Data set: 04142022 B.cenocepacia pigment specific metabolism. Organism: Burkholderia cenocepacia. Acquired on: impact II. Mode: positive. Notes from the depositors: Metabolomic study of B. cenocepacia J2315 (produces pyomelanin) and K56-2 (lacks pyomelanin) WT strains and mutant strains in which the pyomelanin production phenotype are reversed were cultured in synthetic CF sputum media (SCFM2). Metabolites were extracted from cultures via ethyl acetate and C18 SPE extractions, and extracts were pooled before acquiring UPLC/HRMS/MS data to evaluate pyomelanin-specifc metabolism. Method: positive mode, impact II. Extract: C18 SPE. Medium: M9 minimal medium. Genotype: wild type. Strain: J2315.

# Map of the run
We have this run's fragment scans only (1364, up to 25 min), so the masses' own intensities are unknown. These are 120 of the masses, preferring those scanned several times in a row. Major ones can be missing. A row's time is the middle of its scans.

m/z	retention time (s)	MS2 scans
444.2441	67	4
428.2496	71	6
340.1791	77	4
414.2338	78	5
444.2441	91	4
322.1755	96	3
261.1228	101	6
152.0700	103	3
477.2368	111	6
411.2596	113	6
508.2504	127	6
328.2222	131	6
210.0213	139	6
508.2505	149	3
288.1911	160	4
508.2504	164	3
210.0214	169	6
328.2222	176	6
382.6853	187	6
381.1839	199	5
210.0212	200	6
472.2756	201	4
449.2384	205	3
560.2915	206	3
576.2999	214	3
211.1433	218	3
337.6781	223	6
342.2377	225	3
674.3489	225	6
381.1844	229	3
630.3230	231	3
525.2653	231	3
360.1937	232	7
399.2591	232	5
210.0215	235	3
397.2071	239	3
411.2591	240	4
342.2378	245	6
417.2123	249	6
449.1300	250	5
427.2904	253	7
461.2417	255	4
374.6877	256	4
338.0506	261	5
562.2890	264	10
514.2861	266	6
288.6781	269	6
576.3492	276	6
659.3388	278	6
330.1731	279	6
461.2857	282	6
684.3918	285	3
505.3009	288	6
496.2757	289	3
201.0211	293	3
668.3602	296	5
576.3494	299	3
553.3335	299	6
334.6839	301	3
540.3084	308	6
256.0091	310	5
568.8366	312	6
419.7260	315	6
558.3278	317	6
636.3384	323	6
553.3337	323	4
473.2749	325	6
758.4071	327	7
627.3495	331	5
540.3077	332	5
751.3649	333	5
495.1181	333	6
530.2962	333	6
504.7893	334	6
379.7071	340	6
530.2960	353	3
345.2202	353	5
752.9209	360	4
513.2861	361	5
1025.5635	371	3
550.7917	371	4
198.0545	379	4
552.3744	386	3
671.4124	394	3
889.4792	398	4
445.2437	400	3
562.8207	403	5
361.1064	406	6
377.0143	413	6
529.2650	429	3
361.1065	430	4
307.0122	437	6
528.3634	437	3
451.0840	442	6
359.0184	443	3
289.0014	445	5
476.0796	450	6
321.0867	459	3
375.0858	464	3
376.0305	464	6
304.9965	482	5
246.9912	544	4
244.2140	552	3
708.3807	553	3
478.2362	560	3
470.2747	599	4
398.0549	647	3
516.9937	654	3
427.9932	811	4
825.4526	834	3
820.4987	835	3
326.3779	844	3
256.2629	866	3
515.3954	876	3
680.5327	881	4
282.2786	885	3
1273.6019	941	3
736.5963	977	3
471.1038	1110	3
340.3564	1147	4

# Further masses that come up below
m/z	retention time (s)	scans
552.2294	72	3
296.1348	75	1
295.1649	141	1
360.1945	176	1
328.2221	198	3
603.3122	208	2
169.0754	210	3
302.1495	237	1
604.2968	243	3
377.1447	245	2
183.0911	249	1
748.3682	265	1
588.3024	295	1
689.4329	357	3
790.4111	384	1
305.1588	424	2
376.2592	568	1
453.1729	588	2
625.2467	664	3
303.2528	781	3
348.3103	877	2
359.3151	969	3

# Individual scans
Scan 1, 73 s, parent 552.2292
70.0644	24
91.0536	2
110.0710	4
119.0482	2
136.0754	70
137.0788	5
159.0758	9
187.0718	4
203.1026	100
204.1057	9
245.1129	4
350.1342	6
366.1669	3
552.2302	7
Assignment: [M+H]+ of C24H33N5O10; a weak lead is CC(NC(=O)C(N)CC(=O)O)C(=O)NC(Cc1ccc(O)cc1)C(=O)N1CCCC1C(=O)NC(CO)C(=O)O or something close to it. Class: Polypeptides.
Fragment ions:
  m/z 70.0644 C4H8N+
  m/z 136.0754 C8H10NO+
  m/z 159.0758 C6H11N2O3+
  m/z 203.1026 C8H15N2O4+
  m/z 245.1129 C10H17N2O5+
  m/z 350.1342 C16H20N3O6+
  m/z 552.2302 C24H34N5O10+ precursor
Ranked candidates for C24H33N5O10 [M+H]+:
  CC(NC(=O)C(N)CC(=O)O)C(=O)NC(Cc1ccc(O)cc1)C(=O)N1CCCC1C(=O)NC(CO)C(=O)O (0.24)
  NCC(=O)NC(CCC(=O)O)C(=O)NC(Cc1ccc(O)cc1)C(=O)N1CCCC1C(=O)NC(CO)C(=O)O (in silico) (0.03)
  something else (0.73)

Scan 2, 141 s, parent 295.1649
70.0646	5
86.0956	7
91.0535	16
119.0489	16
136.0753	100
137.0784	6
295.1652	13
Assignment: [M+H]+ of C15H22N2O4: H-Tyr-Leu-OH, CC(C)CC(NC(=O)C(N)Cc1ccc(O)cc1)C(=O)O, or an isomer much like it. Class: Carboxylic acids and derivatives.
Fragment ions:
  m/z 70.0646 C4H8N+
  m/z 86.0956 C5H12N+
  m/z 91.0535 C7H7+
  m/z 119.0489 C8H7O+
  m/z 136.0753 C8H10NO+
  m/z 295.1652 C15H23N2O4+ precursor
Ranked candidates for C15H22N2O4 [M+H]+:
  H-Tyr-Leu-OH, CC(C)CC(NC(=O)C(N)Cc1ccc(O)cc1)C(=O)O (0.20)
  H-Tyr-Ile-OH, CCC(C)C(NC(=O)C(N)Cc1ccc(O)cc1)C(=O)O (0.09)
  something else (0.71)

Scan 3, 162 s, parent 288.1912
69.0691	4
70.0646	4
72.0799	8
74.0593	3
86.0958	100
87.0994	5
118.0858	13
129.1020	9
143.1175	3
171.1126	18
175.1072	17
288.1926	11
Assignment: [M+H]+ of C13H25N3O4; a weak lead is Ile-Gly-Val, CCC(C)C(N)C(=O)NCC(=O)NC(C(=O)O)C(C)C or something close to it. Class: Polypeptides.
Fragment ions:
  m/z 70.0646 C4H8N+
  m/z 72.0799 C4H10N+
  m/z 86.0958 C5H12N+
  m/z 118.0858 C5H12NO2+
  m/z 129.1020 C6H13N2O+
  m/z 171.1126 C8H15N2O2+
  m/z 175.1072 C7H15N2O3+
  m/z 288.1926 C13H26N3O4+ precursor

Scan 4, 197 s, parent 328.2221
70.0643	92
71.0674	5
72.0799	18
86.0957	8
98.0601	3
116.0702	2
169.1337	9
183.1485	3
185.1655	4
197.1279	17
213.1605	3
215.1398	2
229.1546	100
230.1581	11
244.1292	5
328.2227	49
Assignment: [M+H]+ of C16H29N3O4; a weak lead is Diprotin B, CC(C)CC(NC(=O)C1CCCN1C(=O)C(N)C(C)C)C(=O)O or something close to it. Class: Carboxylic acids and derivatives.
Fragment ions:
  m/z 70.0643 C4H8N+
  m/z 72.0799 C4H10N+
  m/z 86.0957 C5H12N+
  m/z 169.1337 C9H17N2O+
  m/z 197.1279 C10H17N2O2+
  m/z 229.1546 C11H21N2O3+ loss of C5H9NO
  m/z 244.1292 C10H18N3O4+ loss of C6H12
  m/z 328.2227 C16H30N3O4+ precursor
Ranked candidates for C16H29N3O4 [M+H]+:
  Diprotin B, CC(C)CC(NC(=O)C1CCCN1C(=O)C(N)C(C)C)C(=O)O (0.30)
  CCC(C)C(NC(=O)C1CCCN1C(=O)C(N)C(C)C)C(=O)O (0.11)
  something else (0.59)

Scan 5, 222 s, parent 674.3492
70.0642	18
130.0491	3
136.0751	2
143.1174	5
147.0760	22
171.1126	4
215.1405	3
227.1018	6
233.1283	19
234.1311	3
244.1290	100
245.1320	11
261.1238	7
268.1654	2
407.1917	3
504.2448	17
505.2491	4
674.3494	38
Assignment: [M+H]+ of C32H47N7O9; a weak lead is CC(N)C(=O)NC(C(=O)N1CCCC1C(=O)NC(Cc1ccc(O)cc1)C(=O)N1CCCC1C(=O)NC(CCC(N)=O)C(=O)O)C(C)C or something close to it. Class: Carboxylic acids and derivatives.
Fragment ions:
  m/z 70.0642 C4H8N+
  m/z 143.1174 C7H15N2O+
  m/z 147.0760 C5H11N2O3+
  m/z 171.1126 C8H15N2O2+
  m/z 227.1018 C10H15N2O4+
  m/z 233.1283 C13H17N2O2+
  m/z 674.3494 C32H48N7O9+ precursor

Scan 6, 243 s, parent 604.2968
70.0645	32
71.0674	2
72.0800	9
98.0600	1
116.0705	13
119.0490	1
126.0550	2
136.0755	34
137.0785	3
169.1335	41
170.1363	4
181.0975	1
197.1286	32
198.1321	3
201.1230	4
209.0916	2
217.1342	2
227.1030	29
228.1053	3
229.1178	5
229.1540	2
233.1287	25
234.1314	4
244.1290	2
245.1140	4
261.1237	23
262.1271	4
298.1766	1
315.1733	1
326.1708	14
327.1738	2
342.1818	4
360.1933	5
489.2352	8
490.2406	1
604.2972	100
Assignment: [M+H]+ of C29H41N5O9; probably beta-casochemotide-1, CC(C)C(NC(=O)C1CCCN1C(=O)C(N)Cc1ccc(O)cc1)C(=O)NC(CCC(=O)O)C(=O)N1CCCC1C(=O)O or a near isomer. Class: Polypeptides.
Fragment ions:
  m/z 70.0645 C4H8N+
  m/z 72.0800 C4H10N+
  m/z 116.0705 C5H10NO2+
  m/z 126.0550 C6H8NO2+
  m/z 136.0755 C8H10NO+
  m/z 169.1335 C9H17N2O+
  m/z 197.1286 C10H17N2O2+
  m/z 201.1230 C9H17N2O3+
  m/z 209.0916 C10H13N2O3+
  m/z 229.1178 C10H17N2O4+
  m/z 233.1287 C13H17N2O2+
  m/z 244.1290 C10H18N3O4+
  m/z 245.1140 C13H15N3O2+•
  m/z 261.1237 C14H17N2O3+
  m/z 326.1708 C15H24N3O5+
  m/z 604.2972 C29H42N5O9+ precursor

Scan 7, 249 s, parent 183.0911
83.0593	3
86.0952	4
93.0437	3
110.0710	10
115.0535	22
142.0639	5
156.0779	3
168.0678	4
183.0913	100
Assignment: Likely Harman, Cc1nccc2c1[nH]c1ccccc12 (C12H10N2, [M+H]+).
Fragment ions:
  m/z 83.0593 C4H7N2+
  m/z 93.0437 C5H5N2+ loss of C7H6
  m/z 115.0535 C9H7+ loss of C3H4N2
  m/z 142.0639 C10H8N+ loss of C2H3N
  m/z 168.0678 C11H8N2+•
  m/z 183.0913 C12H11N2+ precursor
Ranked candidates for C12H10N2 [M+H]+:
  Harman, Cc1nccc2c1[nH]c1ccccc12 (0.71)
  something else (0.29)

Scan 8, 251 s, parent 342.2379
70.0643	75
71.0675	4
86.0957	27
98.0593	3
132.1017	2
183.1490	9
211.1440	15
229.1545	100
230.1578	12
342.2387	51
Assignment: [M+H]+, C17H31N3O4, CCC(C)C(N)C(=O)N1CCCC1C(=O)NC(C(=O)O)C(C)CC, diprotin A [level 2] Regioisomers cannot be ruled out by MS2. Belongs to Organic acids and derivatives > Carboxylic acids and derivatives.
Fragment ions:
  m/z 70.0643 C4H8N+
  m/z 86.0957 C5H12N+
  m/z 98.0593 C5H8NO+
  m/z 132.1017 C6H14NO2+
  m/z 183.1490 C10H19N2O+
  m/z 211.1440 C11H19N2O2+
  m/z 229.1545 C11H21N2O3+
  m/z 342.2387 C17H32N3O4+ precursor

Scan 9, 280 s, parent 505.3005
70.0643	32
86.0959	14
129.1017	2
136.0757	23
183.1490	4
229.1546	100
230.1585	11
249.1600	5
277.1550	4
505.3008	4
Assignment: [M+H]+ of C26H40N4O6; a weak lead is CCC(C)C(NC(=O)C1CCCN1C(=O)C(NC(=O)C(N)Cc1ccc(O)cc1)C(C)CC)C(=O)O or something close to it.
Fragment ions:
  m/z 70.0643 C4H8N+
  m/z 86.0959 C5H12N+
  m/z 136.0757 C8H10NO+
  m/z 229.1546 C11H21N2O3+
  m/z 249.1600 C14H21N2O2+
  m/z 505.3008 C26H41N4O6+ precursor

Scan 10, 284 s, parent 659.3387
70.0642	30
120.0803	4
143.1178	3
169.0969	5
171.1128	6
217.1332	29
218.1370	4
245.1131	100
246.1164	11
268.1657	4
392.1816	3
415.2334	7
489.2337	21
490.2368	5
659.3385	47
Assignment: [M+H]+ of C32H46N6O9; probably CC(NC(=O)C(N)C(C)C)C(=O)N1CCCC1C(=O)NC(Cc1ccccc1)C(=O)N1CCCC1C(=O)NC(CCC(=O)O)C(=O)O or a near isomer. Class: Carboxylic acids and derivatives.
Fragment ions:
  m/z 70.0642 C4H8N+
  m/z 120.0803 C8H10N+
  m/z 169.0969 C8H13N2O2+
  m/z 171.1128 C8H15N2O2+
  m/z 217.1332 C13H17N2O+
  m/z 415.2334 C22H31N4O4+
  m/z 489.2337 C24H33N4O7+
  m/z 659.3385 C32H47N6O9+ precursor

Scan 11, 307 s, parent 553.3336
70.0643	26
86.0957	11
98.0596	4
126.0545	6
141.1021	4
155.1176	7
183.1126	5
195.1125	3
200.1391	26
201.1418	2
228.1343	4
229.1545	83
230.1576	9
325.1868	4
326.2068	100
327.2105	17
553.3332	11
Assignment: [M+H]+ of C26H44N6O7; a weak lead is CCC(C)C(NC(=O)C(N)CC(N)=O)C(=O)N1CCCC1C(=O)N1CCCC1C(=O)NC(CC(C)C)C(=O)O or something close to it. Class: Polypeptides.
Fragment ions:
  m/z 70.0643 C4H8N+
  m/z 86.0957 C5H12N+
  m/z 126.0545 C6H8NO2+
  m/z 155.1176 C8H15N2O+
  m/z 183.1126 C9H15N2O2+
  m/z 200.1391 C9H18N3O2+
  m/z 228.1343 C10H18N3O3+
  m/z 229.1545 C11H21N2O3+
  m/z 326.2068 C16H28N3O4+
  m/z 553.3332 C26H45N6O7+ precursor

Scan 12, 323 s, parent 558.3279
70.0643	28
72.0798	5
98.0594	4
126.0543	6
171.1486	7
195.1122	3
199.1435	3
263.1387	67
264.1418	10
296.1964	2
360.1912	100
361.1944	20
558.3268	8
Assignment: [M+H]+ of C29H43N5O6; probably CC(C)C(N)C(=O)NC(C(=O)N1CCCC1C(=O)N1CCCC1C(=O)NC(Cc1ccccc1)C(=O)O)C(C)C or a near isomer. Class: Polypeptides.
Fragment ions:
  m/z 70.0643 C4H8N+
  m/z 72.0798 C4H10N+
  m/z 126.0543 C6H8NO2+
  m/z 171.1486 C9H19N2O+
  m/z 263.1387 C14H19N2O3+
  m/z 360.1912 C19H26N3O4+
  m/z 558.3268 C29H44N5O6+ precursor

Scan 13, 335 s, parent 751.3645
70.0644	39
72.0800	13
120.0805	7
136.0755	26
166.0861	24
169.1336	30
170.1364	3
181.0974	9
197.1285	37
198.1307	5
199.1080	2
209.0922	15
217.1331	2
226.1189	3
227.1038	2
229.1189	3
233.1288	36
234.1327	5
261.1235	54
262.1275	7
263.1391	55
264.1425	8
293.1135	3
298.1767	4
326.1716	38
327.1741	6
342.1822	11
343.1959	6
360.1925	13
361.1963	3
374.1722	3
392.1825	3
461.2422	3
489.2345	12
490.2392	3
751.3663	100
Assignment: [M+H]+ of C38H50N6O10; probably CC(C)C(NC(=O)C1CCCN1C(=O)C(N)Cc1ccc(O)cc1)C(=O)NC(CCC(=O)O)C(=O)N1CCCC1C(=O)NC(Cc1ccccc1)C(=O)O or a near isomer.
Fragment ions:
  m/z 70.0644 C4H8N+
  m/z 72.0800 C4H10N+
  m/z 120.0805 C8H10N+
  m/z 136.0755 C8H10NO+
  m/z 166.0861 C9H12NO2+
  m/z 169.1336 C9H17N2O+
  m/z 181.0974 C9H13N2O2+
  m/z 197.1285 C10H17N2O2+
  m/z 209.0922 C10H13N2O3+
  m/z 217.1331 C13H17N2O+
  m/z 229.1189 C11H13N6+
  m/z 261.1235 C14H17N2O3+
  m/z 263.1391 C14H19N2O3+
  m/z 461.2422 C28H33N2O4+
  m/z 751.3663 C38H51N6O10+ precursor

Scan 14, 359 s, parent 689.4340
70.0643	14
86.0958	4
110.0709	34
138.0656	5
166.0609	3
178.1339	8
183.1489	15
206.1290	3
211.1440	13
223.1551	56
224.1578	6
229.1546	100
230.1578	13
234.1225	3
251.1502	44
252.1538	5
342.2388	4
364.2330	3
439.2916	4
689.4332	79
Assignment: [M+H]+ of C34H56N8O7; a weak lead is CC(C)CC(NC(=O)C1CCCN1C(=O)C(CC(C)C)NC(=O)C1CCCN1C(=O)C(CC(C)C)NC(=O)C(N)Cc1cnc[nH]1)C(=O)O or something close to it.
Fragment ions:
  m/z 70.0643 C4H8N+
  m/z 86.0958 C5H12N+
  m/z 110.0709 C5H8N3+
  m/z 138.0656 C6H8N3O+
  m/z 178.1339 C10H16N3+
  m/z 183.1489 C10H19N2O+
  m/z 211.1440 C11H19N2O2+
  m/z 223.1551 C11H19N4O+
  m/z 229.1546 C11H21N2O3+
  m/z 251.1502 C12H19N4O2+
  m/z 689.4332 C34H57N8O7+ precursor
Ranked candidates for C34H56N8O7 [M+H]+:
  CC(C)CC(NC(=O)C1CCCN1C(=O)C(CC(C)C)NC(=O)C1CCCN1C(=O)C(CC(C)C)NC(=O)C(N)Cc1cnc[nH]1)C(=O)O (0.31)
  CC(C)CC(N)C(=O)NC(Cc1cnc[nH]1)C(=O)NC(CC(C)C)C(=O)N1CCCC1C(=O)NC(CC(C)C)C(=O)N1CCCC1C(=O)O (0.04)
  something else (0.65)

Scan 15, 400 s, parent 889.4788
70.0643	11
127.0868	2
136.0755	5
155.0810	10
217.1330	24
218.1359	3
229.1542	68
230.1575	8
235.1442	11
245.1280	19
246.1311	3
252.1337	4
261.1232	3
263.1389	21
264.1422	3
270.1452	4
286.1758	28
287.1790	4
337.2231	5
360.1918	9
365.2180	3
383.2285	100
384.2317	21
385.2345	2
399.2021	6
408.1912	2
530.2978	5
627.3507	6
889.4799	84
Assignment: [M+H]+ of C46H64N8O10; a weak lead is CCC(C)C(NC(=O)C1CCCN1C(=O)CNC(=O)C1CCCN1C(=O)C(Cc1ccccc1)NC(=O)C1CCCN1C(=O)C(Cc1ccc(O)cc1)NC(=O)C(N)C(C)C)C(=O)O or something close to it. Class: Carboxylic acids and derivatives.
Fragment ions:
  m/z 70.0643 C4H8N+
  m/z 136.0755 C8H10NO+
  m/z 155.0810 C7H11N2O2+
  m/z 217.1330 C13H17N2O+
  m/z 229.1542 C11H21N2O3+
  m/z 235.1442 C13H19N2O2+
  m/z 245.1280 C14H17N2O2+
  m/z 252.1337 C12H18N3O3+
  m/z 263.1389 C14H19N2O3+
  m/z 337.2231 C17H29N4O3+
  m/z 889.4799 C46H65N8O10+ precursor
Ranked candidates for C46H64N8O10 [M+H]+:
  CCC(C)C(NC(=O)C1CCCN1C(=O)CNC(=O)C1CCCN1C(=O)C(Cc1ccccc1)NC(=O)C1CCCN1C(=O)C(Cc1ccc(O)cc1)NC(=O)C(N)C(C)C)C(=O)O (0.38)
  something else (0.62)

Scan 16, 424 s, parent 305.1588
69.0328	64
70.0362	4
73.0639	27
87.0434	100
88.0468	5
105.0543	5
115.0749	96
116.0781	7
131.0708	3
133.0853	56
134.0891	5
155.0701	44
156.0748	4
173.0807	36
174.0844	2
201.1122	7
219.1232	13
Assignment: Tentatively CCOC(=O)CC(C)OC(=O)CC(C)OC(=O)CC(C)O (C14H24O7, [M+H]+).
Fragment ions:
  m/z 69.0328 C4H5O+
  m/z 73.0639 C4H9O+
  m/z 87.0434 C4H7O2+
  m/z 105.0543 C4H9O3+
  m/z 115.0749 C6H11O2+
  m/z 133.0853 C6H13O3+
  m/z 155.0701 C8H11O3+
  m/z 173.0807 C8H13O4+
  m/z 201.1122 C10H17O4+
Ranked candidates for C14H24O7 [M+H]+:
  CCOC(=O)CC(C)OC(=O)CC(C)OC(=O)CC(C)O (0.64)
  something else (0.36)

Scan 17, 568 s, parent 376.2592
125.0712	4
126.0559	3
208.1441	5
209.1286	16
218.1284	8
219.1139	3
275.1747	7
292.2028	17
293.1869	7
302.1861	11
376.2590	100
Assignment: Likely CC(C)(C)C(=O)Nc1cc(NC(=O)C(C)(C)C)cc(NC(=O)C(C)(C)C)c1 (C21H33N3O3, [M+H]+). Class: Benzene and substituted derivatives.
Fragment ions:
  m/z 125.0712 C6H9N2O+
  m/z 208.1441 C11H18N3O+
  m/z 209.1286 C11H17N2O2+
  m/z 218.1284 C12H16N3O+
  m/z 275.1747 C16H23N2O2+
  m/z 292.2028 C18H28O3+•
  m/z 293.1869 C19H23N3+•
  m/z 302.1861 C17H24N3O2+ loss of C4H10O
  m/z 376.2590 C21H34N3O3+ precursor
Ranked candidates for C21H33N3O3 [M+H]+:
  CC(C)(C)C(=O)Nc1cc(NC(=O)C(C)(C)C)cc(NC(=O)C(C)(C)C)c1 (0.71)
  something else (0.29)

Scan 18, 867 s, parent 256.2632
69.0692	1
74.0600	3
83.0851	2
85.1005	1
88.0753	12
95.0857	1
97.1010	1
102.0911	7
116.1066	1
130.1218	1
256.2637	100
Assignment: [M+H]+ of C16H33NO. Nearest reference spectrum Palmitamide, CCCCCCCCCCCCCCCC(N)=O; the fit is partial, so an isomer is as likely. Shorthand FA 16:0 amide. The spectrum does not place double bonds or branches. (Fatty Acyls).
Fragment ions:
  m/z 69.0692 C5H9+
  m/z 74.0600 C3H8NO+
  m/z 83.0851 C6H11+
  m/z 85.1005 C6H13+
  m/z 88.0753 C4H10NO+
  m/z 95.0857 C7H11+
  m/z 97.1010 C7H13+
  m/z 102.0911 C5H12NO+
  m/z 116.1066 C6H14NO+
  m/z 130.1218 C7H16NO+
  m/z 256.2637 C16H34NO+ precursor

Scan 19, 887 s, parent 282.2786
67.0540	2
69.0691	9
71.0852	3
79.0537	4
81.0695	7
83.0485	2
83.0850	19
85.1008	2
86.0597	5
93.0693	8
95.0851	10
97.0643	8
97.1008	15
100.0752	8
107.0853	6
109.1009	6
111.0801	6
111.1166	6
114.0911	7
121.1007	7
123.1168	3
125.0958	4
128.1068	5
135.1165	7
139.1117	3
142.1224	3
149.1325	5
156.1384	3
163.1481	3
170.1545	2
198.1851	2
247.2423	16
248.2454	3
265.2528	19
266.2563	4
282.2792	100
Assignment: [M+H]+ of FA 18:1 amide, C18H35NO; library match, given at the level the spectrum supports. Double-bond position and branching are not determined. Compound class: fatty acid amide.
Fragment ions:
  m/z 67.0540 C5H7+
  m/z 69.0691 C5H9+
  m/z 71.0852 C5H11+
  m/z 79.0537 C6H7+
  m/z 81.0695 C6H9+
  m/z 83.0850 C6H11+
  m/z 85.1008 C6H13+
  m/z 86.0597 C4H8NO+
  m/z 93.0693 C7H9+
  m/z 95.0851 C7H11+
  m/z 97.1008 C7H13+
  m/z 100.0752 C5H10NO+
  m/z 107.0853 C8H11+
  m/z 109.1009 C8H13+
  m/z 111.1166 C8H15+
  m/z 114.0911 C6H12NO+
  m/z 121.1007 C9H13+
  m/z 123.1168 C9H15+
  m/z 125.0958 C8H13O+
  m/z 128.1068 C7H14NO+
  m/z 135.1165 C10H15+
  m/z 139.1117 C9H15O+
  m/z 142.1224 C8H16NO+
  m/z 149.1325 C11H17+
  m/z 156.1384 C9H18NO+
  m/z 198.1851 C12H24NO+ loss of C6H12
  m/z 247.2423 C18H31+ loss of H2O + NH3
  m/z 265.2528 C18H33O+ loss of NH3
  m/z 282.2792 C18H36NO+ precursor

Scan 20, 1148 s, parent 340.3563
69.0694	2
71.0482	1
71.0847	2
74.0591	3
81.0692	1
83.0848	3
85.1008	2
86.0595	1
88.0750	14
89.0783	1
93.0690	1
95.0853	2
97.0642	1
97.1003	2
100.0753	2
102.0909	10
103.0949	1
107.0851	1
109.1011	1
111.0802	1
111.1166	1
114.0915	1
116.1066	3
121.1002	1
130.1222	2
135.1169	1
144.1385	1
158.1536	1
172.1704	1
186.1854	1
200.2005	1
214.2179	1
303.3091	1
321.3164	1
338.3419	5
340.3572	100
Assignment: [M+H]+ of C22H45NO; probably Docosanamide, CCCCCCCCCCCCCCCCCCCCCC(N)=O or a near isomer. Class: Fatty Acyls.
Fragment ions:
  m/z 69.0694 C5H9+
  m/z 71.0847 C5H11+
  m/z 74.0591 C3H8NO+
  m/z 81.0692 C6H9+
  m/z 83.0848 C6H11+
  m/z 85.1008 C6H13+
  m/z 86.0595 C4H8NO+
  m/z 88.0750 C4H10NO+
  m/z 93.0690 C7H9+
  m/z 95.0853 C7H11+
  m/z 97.0642 C6H9O+
  m/z 97.1003 C7H13+
  m/z 100.0753 C5H10NO+
  m/z 102.0909 C5H12NO+
  m/z 107.0851 C8H11+
  m/z 109.1011 C8H13+
  m/z 111.0802 C7H11O+
  m/z 111.1166 C8H15+
  m/z 114.0915 C6H12NO+
  m/z 116.1066 C6H14NO+
  m/z 121.1002 C9H13+
  m/z 130.1222 C7H16NO+
  m/z 135.1169 C10H15+
  m/z 144.1385 C8H18NO+
  m/z 158.1536 C9H20NO+
  m/z 186.1854 C11H24NO+
  m/z 200.2005 C12H26NO+
  m/z 340.3572 C22H46NO+ precursor

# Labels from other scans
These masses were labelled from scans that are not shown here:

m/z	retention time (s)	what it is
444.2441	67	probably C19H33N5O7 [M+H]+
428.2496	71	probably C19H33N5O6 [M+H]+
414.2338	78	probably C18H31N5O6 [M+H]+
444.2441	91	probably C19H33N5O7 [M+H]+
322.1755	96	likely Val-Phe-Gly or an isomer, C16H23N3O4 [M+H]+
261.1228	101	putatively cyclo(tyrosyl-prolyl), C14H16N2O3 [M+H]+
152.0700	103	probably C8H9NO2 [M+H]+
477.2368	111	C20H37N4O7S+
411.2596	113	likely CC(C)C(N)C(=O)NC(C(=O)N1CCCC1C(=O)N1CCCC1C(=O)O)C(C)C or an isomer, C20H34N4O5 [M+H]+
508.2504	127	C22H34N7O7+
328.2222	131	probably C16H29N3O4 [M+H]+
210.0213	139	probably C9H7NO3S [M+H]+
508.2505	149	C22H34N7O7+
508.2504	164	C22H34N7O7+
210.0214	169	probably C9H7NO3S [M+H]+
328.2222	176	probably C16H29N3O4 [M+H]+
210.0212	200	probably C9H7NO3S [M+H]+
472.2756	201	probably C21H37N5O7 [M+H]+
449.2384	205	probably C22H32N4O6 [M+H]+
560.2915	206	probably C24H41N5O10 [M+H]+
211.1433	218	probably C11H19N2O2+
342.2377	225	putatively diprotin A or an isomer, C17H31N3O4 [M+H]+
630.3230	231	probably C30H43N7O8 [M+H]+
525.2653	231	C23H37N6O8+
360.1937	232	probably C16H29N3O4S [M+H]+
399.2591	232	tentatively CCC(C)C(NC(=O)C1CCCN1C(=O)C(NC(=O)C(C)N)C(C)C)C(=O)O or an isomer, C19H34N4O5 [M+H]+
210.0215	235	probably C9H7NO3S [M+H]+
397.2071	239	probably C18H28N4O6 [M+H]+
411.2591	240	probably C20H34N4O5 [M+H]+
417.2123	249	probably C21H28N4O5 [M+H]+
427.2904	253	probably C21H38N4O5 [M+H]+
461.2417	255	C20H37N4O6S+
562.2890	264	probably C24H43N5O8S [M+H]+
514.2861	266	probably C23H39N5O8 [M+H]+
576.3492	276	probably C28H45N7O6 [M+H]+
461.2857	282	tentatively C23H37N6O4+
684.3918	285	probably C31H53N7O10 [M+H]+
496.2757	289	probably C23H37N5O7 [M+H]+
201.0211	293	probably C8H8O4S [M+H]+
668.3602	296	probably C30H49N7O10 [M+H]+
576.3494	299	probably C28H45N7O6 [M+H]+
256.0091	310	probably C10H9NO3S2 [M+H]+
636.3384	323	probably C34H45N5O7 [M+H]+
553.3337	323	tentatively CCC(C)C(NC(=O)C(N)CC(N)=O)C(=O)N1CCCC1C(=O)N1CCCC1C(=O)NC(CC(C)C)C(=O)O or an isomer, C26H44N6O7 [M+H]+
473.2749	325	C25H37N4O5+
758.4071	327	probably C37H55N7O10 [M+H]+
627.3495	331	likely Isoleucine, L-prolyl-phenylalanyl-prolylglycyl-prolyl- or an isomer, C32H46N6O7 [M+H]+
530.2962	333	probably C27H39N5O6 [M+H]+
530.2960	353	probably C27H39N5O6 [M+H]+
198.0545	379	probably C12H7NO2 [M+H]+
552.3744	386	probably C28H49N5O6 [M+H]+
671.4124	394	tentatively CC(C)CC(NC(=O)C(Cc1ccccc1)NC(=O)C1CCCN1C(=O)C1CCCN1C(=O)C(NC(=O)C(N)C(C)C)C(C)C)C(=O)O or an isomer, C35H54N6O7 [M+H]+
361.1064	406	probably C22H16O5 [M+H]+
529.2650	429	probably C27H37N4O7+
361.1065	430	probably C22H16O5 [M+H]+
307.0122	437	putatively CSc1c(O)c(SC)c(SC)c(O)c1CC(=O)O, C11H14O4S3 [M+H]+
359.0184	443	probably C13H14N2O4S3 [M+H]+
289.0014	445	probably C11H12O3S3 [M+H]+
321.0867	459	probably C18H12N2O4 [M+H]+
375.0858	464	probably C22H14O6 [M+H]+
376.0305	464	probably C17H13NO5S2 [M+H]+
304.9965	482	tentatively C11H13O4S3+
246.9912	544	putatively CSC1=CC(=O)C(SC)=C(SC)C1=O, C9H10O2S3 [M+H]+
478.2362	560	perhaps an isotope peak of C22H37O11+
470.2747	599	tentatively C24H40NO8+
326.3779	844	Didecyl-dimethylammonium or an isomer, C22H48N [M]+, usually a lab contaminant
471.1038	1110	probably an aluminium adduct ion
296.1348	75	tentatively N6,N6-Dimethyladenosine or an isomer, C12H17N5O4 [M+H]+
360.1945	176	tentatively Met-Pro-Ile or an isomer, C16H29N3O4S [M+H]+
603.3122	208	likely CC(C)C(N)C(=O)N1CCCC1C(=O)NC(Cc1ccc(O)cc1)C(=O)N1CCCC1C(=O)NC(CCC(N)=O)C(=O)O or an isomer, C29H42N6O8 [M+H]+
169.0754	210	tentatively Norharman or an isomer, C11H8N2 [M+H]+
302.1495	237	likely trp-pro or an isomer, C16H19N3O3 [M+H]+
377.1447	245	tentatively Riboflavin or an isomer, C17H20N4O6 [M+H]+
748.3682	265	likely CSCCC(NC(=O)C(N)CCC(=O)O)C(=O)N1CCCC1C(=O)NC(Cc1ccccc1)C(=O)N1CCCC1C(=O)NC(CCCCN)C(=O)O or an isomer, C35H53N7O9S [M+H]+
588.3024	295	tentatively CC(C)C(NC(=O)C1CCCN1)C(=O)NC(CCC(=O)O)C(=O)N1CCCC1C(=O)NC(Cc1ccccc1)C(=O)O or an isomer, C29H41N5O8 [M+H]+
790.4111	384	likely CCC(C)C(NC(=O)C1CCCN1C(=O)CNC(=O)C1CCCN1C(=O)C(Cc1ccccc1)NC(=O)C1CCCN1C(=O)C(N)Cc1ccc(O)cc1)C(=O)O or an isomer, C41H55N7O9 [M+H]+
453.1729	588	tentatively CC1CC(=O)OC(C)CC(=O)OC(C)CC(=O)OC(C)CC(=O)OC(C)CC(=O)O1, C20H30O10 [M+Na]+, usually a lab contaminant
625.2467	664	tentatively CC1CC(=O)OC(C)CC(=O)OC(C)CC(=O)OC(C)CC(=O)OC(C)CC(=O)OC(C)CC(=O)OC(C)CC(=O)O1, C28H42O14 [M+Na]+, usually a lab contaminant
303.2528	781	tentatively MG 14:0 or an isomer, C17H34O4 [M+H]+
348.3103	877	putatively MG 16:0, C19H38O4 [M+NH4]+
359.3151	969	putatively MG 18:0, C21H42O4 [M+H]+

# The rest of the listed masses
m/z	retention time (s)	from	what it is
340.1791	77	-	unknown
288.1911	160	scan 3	tentatively Ile-Gly-Val or an isomer, C13H25N3O4 [M+H]+
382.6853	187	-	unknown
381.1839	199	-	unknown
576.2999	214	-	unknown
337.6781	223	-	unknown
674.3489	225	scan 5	tentatively CC(N)C(=O)NC(C(=O)N1CCCC1C(=O)NC(Cc1ccc(O)cc1)C(=O)N1CCCC1C(=O)NC(CCC(N)=O)C(=O)O)C(C)C or an isomer, C32H47N7O9 [M+H]+
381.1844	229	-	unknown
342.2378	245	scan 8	putatively diprotin A or an isomer, C17H31N3O4 [M+H]+
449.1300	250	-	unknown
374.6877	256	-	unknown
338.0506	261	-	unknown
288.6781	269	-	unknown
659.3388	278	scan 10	likely CC(NC(=O)C(N)C(C)C)C(=O)N1CCCC1C(=O)NC(Cc1ccccc1)C(=O)N1CCCC1C(=O)NC(CCC(=O)O)C(=O)O or an isomer, C32H46N6O9 [M+H]+
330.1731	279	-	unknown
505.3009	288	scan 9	tentatively CCC(C)C(NC(=O)C1CCCN1C(=O)C(NC(=O)C(N)Cc1ccc(O)cc1)C(C)CC)C(=O)O or an isomer, C26H40N4O6 [M+H]+
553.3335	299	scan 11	tentatively CCC(C)C(NC(=O)C(N)CC(N)=O)C(=O)N1CCCC1C(=O)N1CCCC1C(=O)NC(CC(C)C)C(=O)O or an isomer, C26H44N6O7 [M+H]+
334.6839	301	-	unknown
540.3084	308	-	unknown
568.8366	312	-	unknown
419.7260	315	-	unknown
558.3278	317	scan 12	likely CC(C)C(N)C(=O)NC(C(=O)N1CCCC1C(=O)N1CCCC1C(=O)NC(Cc1ccccc1)C(=O)O)C(C)C or an isomer, C29H43N5O6 [M+H]+
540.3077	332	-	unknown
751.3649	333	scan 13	likely CC(C)C(NC(=O)C1CCCN1C(=O)C(N)Cc1ccc(O)cc1)C(=O)NC(CCC(=O)O)C(=O)N1CCCC1C(=O)NC(Cc1ccccc1)C(=O)O or an isomer, C38H50N6O10 [M+H]+
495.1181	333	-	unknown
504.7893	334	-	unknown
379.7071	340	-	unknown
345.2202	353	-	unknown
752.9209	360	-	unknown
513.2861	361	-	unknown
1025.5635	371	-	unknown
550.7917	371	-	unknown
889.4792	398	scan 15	tentatively CCC(C)C(NC(=O)C1CCCN1C(=O)CNC(=O)C1CCCN1C(=O)C(Cc1ccccc1)NC(=O)C1CCCN1C(=O)C(Cc1ccc(O)cc1)NC(=O)C(N)C(C)C)C(=O)O or an isomer, C46H64N8O10 [M+H]+
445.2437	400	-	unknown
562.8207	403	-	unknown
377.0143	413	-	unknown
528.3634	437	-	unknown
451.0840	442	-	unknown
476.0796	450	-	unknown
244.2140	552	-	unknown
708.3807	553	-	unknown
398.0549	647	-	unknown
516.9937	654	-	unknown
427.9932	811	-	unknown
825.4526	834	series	likely a PEG-type polymer or detergent, in a series with steps of C2H4O
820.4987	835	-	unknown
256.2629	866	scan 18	tentatively Palmitamide or an isomer, C16H33NO [M+H]+, usually a lab contaminant
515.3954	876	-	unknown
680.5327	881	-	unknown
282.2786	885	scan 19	putatively FA 18:1 amide, C18H35NO [M+H]+, usually a lab contaminant
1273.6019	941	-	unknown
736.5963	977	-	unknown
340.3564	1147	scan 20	likely Docosanamide or an isomer, C22H45NO [M+H]+, usually a lab contaminant
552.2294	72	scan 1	tentatively CC(NC(=O)C(N)CC(=O)O)C(=O)NC(Cc1ccc(O)cc1)C(=O)N1CCCC1C(=O)NC(CO)C(=O)O or an isomer, C24H33N5O10 [M+H]+
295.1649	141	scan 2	H-Tyr-Leu-OH or an isomer, C15H22N2O4 [M+H]+
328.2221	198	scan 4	tentatively Diprotin B or an isomer, C16H29N3O4 [M+H]+
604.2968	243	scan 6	likely beta-casochemotide-1 or an isomer, C29H41N5O9 [M+H]+
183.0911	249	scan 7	likely Harman, C12H10N2 [M+H]+
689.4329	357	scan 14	tentatively CC(C)CC(NC(=O)C1CCCN1C(=O)C(CC(C)C)NC(=O)C1CCCN1C(=O)C(CC(C)C)NC(=O)C(N)Cc1cnc[nH]1)C(=O)O or an isomer, C34H56N8O7 [M+H]+
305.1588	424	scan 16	tentatively CCOC(=O)CC(C)OC(=O)CC(C)OC(=O)CC(C)O, C14H24O7 [M+H]+, usually a lab contaminant
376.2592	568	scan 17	likely CC(C)(C)C(=O)Nc1cc(NC(=O)C(C)(C)C)cc(NC(=O)C(C)(C)C)c1, C21H33N3O3 [M+H]+, usually a lab contaminant

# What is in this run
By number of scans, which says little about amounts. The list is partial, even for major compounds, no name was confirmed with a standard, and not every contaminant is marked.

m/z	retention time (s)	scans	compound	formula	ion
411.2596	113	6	likely CC(C)C(N)C(=O)NC(C(=O)N1CCCC1C(=O)N1CCCC1C(=O)O)C(C)C or an isomer	C20H34N4O5	[M+H]+
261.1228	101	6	putatively cyclo(tyrosyl-prolyl)	C14H16N2O3	[M+H]+
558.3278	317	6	likely CC(C)C(N)C(=O)NC(C(=O)N1CCCC1C(=O)N1CCCC1C(=O)NC(Cc1ccccc1)C(=O)O)C(C)C or an isomer	C29H43N5O6	[M+H]+
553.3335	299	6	tentatively CCC(C)C(NC(=O)C(N)CC(N)=O)C(=O)N1CCCC1C(=O)N1CCCC1C(=O)NC(CC(C)C)C(=O)O or an isomer	C26H44N6O7	[M+H]+
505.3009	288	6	tentatively CCC(C)C(NC(=O)C1CCCN1C(=O)C(NC(=O)C(N)Cc1ccc(O)cc1)C(C)CC)C(=O)O or an isomer	C26H40N4O6	[M+H]+
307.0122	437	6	putatively CSc1c(O)c(SC)c(SC)c(O)c1CC(=O)O	C11H14O4S3	[M+H]+
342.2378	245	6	putatively diprotin A or an isomer	C17H31N3O4	[M+H]+
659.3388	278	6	likely CC(NC(=O)C(N)C(C)C)C(=O)N1CCCC1C(=O)NC(Cc1ccccc1)C(=O)N1CCCC1C(=O)NC(CCC(=O)O)C(=O)O or an isomer	C32H46N6O9	[M+H]+
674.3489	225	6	tentatively CC(N)C(=O)NC(C(=O)N1CCCC1C(=O)NC(Cc1ccc(O)cc1)C(=O)N1CCCC1C(=O)NC(CCC(N)=O)C(=O)O)C(C)C or an isomer	C32H47N7O9	[M+H]+
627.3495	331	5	likely Isoleucine, L-prolyl-phenylalanyl-prolylglycyl-prolyl- or an isomer	C32H46N6O7	[M+H]+
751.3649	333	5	likely CC(C)C(NC(=O)C1CCCN1C(=O)C(N)Cc1ccc(O)cc1)C(=O)NC(CCC(=O)O)C(=O)N1CCCC1C(=O)NC(Cc1ccccc1)C(=O)O or an isomer	C38H50N6O10	[M+H]+
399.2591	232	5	tentatively CCC(C)C(NC(=O)C1CCCN1C(=O)C(NC(=O)C(C)N)C(C)C)C(=O)O or an isomer	C19H34N4O5	[M+H]+
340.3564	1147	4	likely Docosanamide or an isomer, usually a lab contaminant	C22H45NO	[M+H]+
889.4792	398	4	tentatively CCC(C)C(NC(=O)C1CCCN1C(=O)CNC(=O)C1CCCN1C(=O)C(Cc1ccccc1)NC(=O)C1CCCN1C(=O)C(Cc1ccc(O)cc1)NC(=O)C(N)C(C)C)C(=O)O or an isomer	C46H64N8O10	[M+H]+
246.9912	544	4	putatively CSC1=CC(=O)C(SC)=C(SC)C1=O	C9H10O2S3	[M+H]+
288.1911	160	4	tentatively Ile-Gly-Val or an isomer	C13H25N3O4	[M+H]+
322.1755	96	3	likely Val-Phe-Gly or an isomer	C16H23N3O4	[M+H]+
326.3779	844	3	Didecyl-dimethylammonium or an isomer, usually a lab contaminant	C22H48N	[M]+
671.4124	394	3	tentatively CC(C)CC(NC(=O)C(Cc1ccccc1)NC(=O)C1CCCN1C(=O)C1CCCN1C(=O)C(NC(=O)C(N)C(C)C)C(C)C)C(=O)O or an isomer	C35H54N6O7	[M+H]+
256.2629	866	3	tentatively Palmitamide or an isomer, usually a lab contaminant	C16H33NO	[M+H]+
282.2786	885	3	putatively FA 18:1 amide, usually a lab contaminant	C18H35NO	[M+H]+
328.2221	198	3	tentatively Diprotin B or an isomer	C16H29N3O4	[M+H]+
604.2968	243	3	likely beta-casochemotide-1 or an isomer	C29H41N5O9	[M+H]+
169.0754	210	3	tentatively Norharman or an isomer	C11H8N2	[M+H]+
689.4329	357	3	tentatively CC(C)CC(NC(=O)C1CCCN1C(=O)C(CC(C)C)NC(=O)C1CCCN1C(=O)C(CC(C)C)NC(=O)C(N)Cc1cnc[nH]1)C(=O)O or an isomer	C34H56N8O7	[M+H]+
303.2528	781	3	tentatively MG 14:0 or an isomer	C17H34O4	[M+H]+
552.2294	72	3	tentatively CC(NC(=O)C(N)CC(=O)O)C(=O)NC(Cc1ccc(O)cc1)C(=O)N1CCCC1C(=O)NC(CO)C(=O)O or an isomer	C24H33N5O10	[M+H]+
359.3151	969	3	putatively MG 18:0	C21H42O4	[M+H]+
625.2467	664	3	tentatively CC1CC(=O)OC(C)CC(=O)OC(C)CC(=O)OC(C)CC(=O)OC(C)CC(=O)OC(C)CC(=O)OC(C)CC(=O)O1, usually a lab contaminant	C28H42O14	[M+Na]+
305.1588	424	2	tentatively CCOC(=O)CC(C)OC(=O)CC(C)OC(=O)CC(C)O, usually a lab contaminant	C14H24O7	[M+H]+
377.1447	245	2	tentatively Riboflavin or an isomer	C17H20N4O6	[M+H]+
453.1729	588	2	tentatively CC1CC(=O)OC(C)CC(=O)OC(C)CC(=O)OC(C)CC(=O)OC(C)CC(=O)O1, usually a lab contaminant	C20H30O10	[M+Na]+
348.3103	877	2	putatively MG 16:0	C19H38O4	[M+NH4]+
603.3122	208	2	likely CC(C)C(N)C(=O)N1CCCC1C(=O)NC(Cc1ccc(O)cc1)C(=O)N1CCCC1C(=O)NC(CCC(N)=O)C(=O)O or an isomer	C29H42N6O8	[M+H]+
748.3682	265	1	likely CSCCC(NC(=O)C(N)CCC(=O)O)C(=O)N1CCCC1C(=O)NC(Cc1ccccc1)C(=O)N1CCCC1C(=O)NC(CCCCN)C(=O)O or an isomer	C35H53N7O9S	[M+H]+
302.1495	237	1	likely trp-pro or an isomer	C16H19N3O3	[M+H]+
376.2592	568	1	likely CC(C)(C)C(=O)Nc1cc(NC(=O)C(C)(C)C)cc(NC(=O)C(C)(C)C)c1, usually a lab contaminant	C21H33N3O3	[M+H]+
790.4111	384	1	likely CCC(C)C(NC(=O)C1CCCN1C(=O)CNC(=O)C1CCCN1C(=O)C(Cc1ccccc1)NC(=O)C1CCCN1C(=O)C(N)Cc1ccc(O)cc1)C(=O)O or an isomer	C41H55N7O9	[M+H]+
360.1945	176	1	tentatively Met-Pro-Ile or an isomer	C16H29N3O4S	[M+H]+
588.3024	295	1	tentatively CC(C)C(NC(=O)C1CCCN1)C(=O)NC(CCC(=O)O)C(=O)N1CCCC1C(=O)NC(Cc1ccccc1)C(=O)O or an isomer	C29H41N5O8	[M+H]+
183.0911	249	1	likely Harman	C12H10N2	[M+H]+
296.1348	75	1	tentatively N6,N6-Dimethyladenosine or an isomer	C12H17N5O4	[M+H]+
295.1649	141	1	H-Tyr-Leu-OH or an isomer	C15H22N2O4	[M+H]+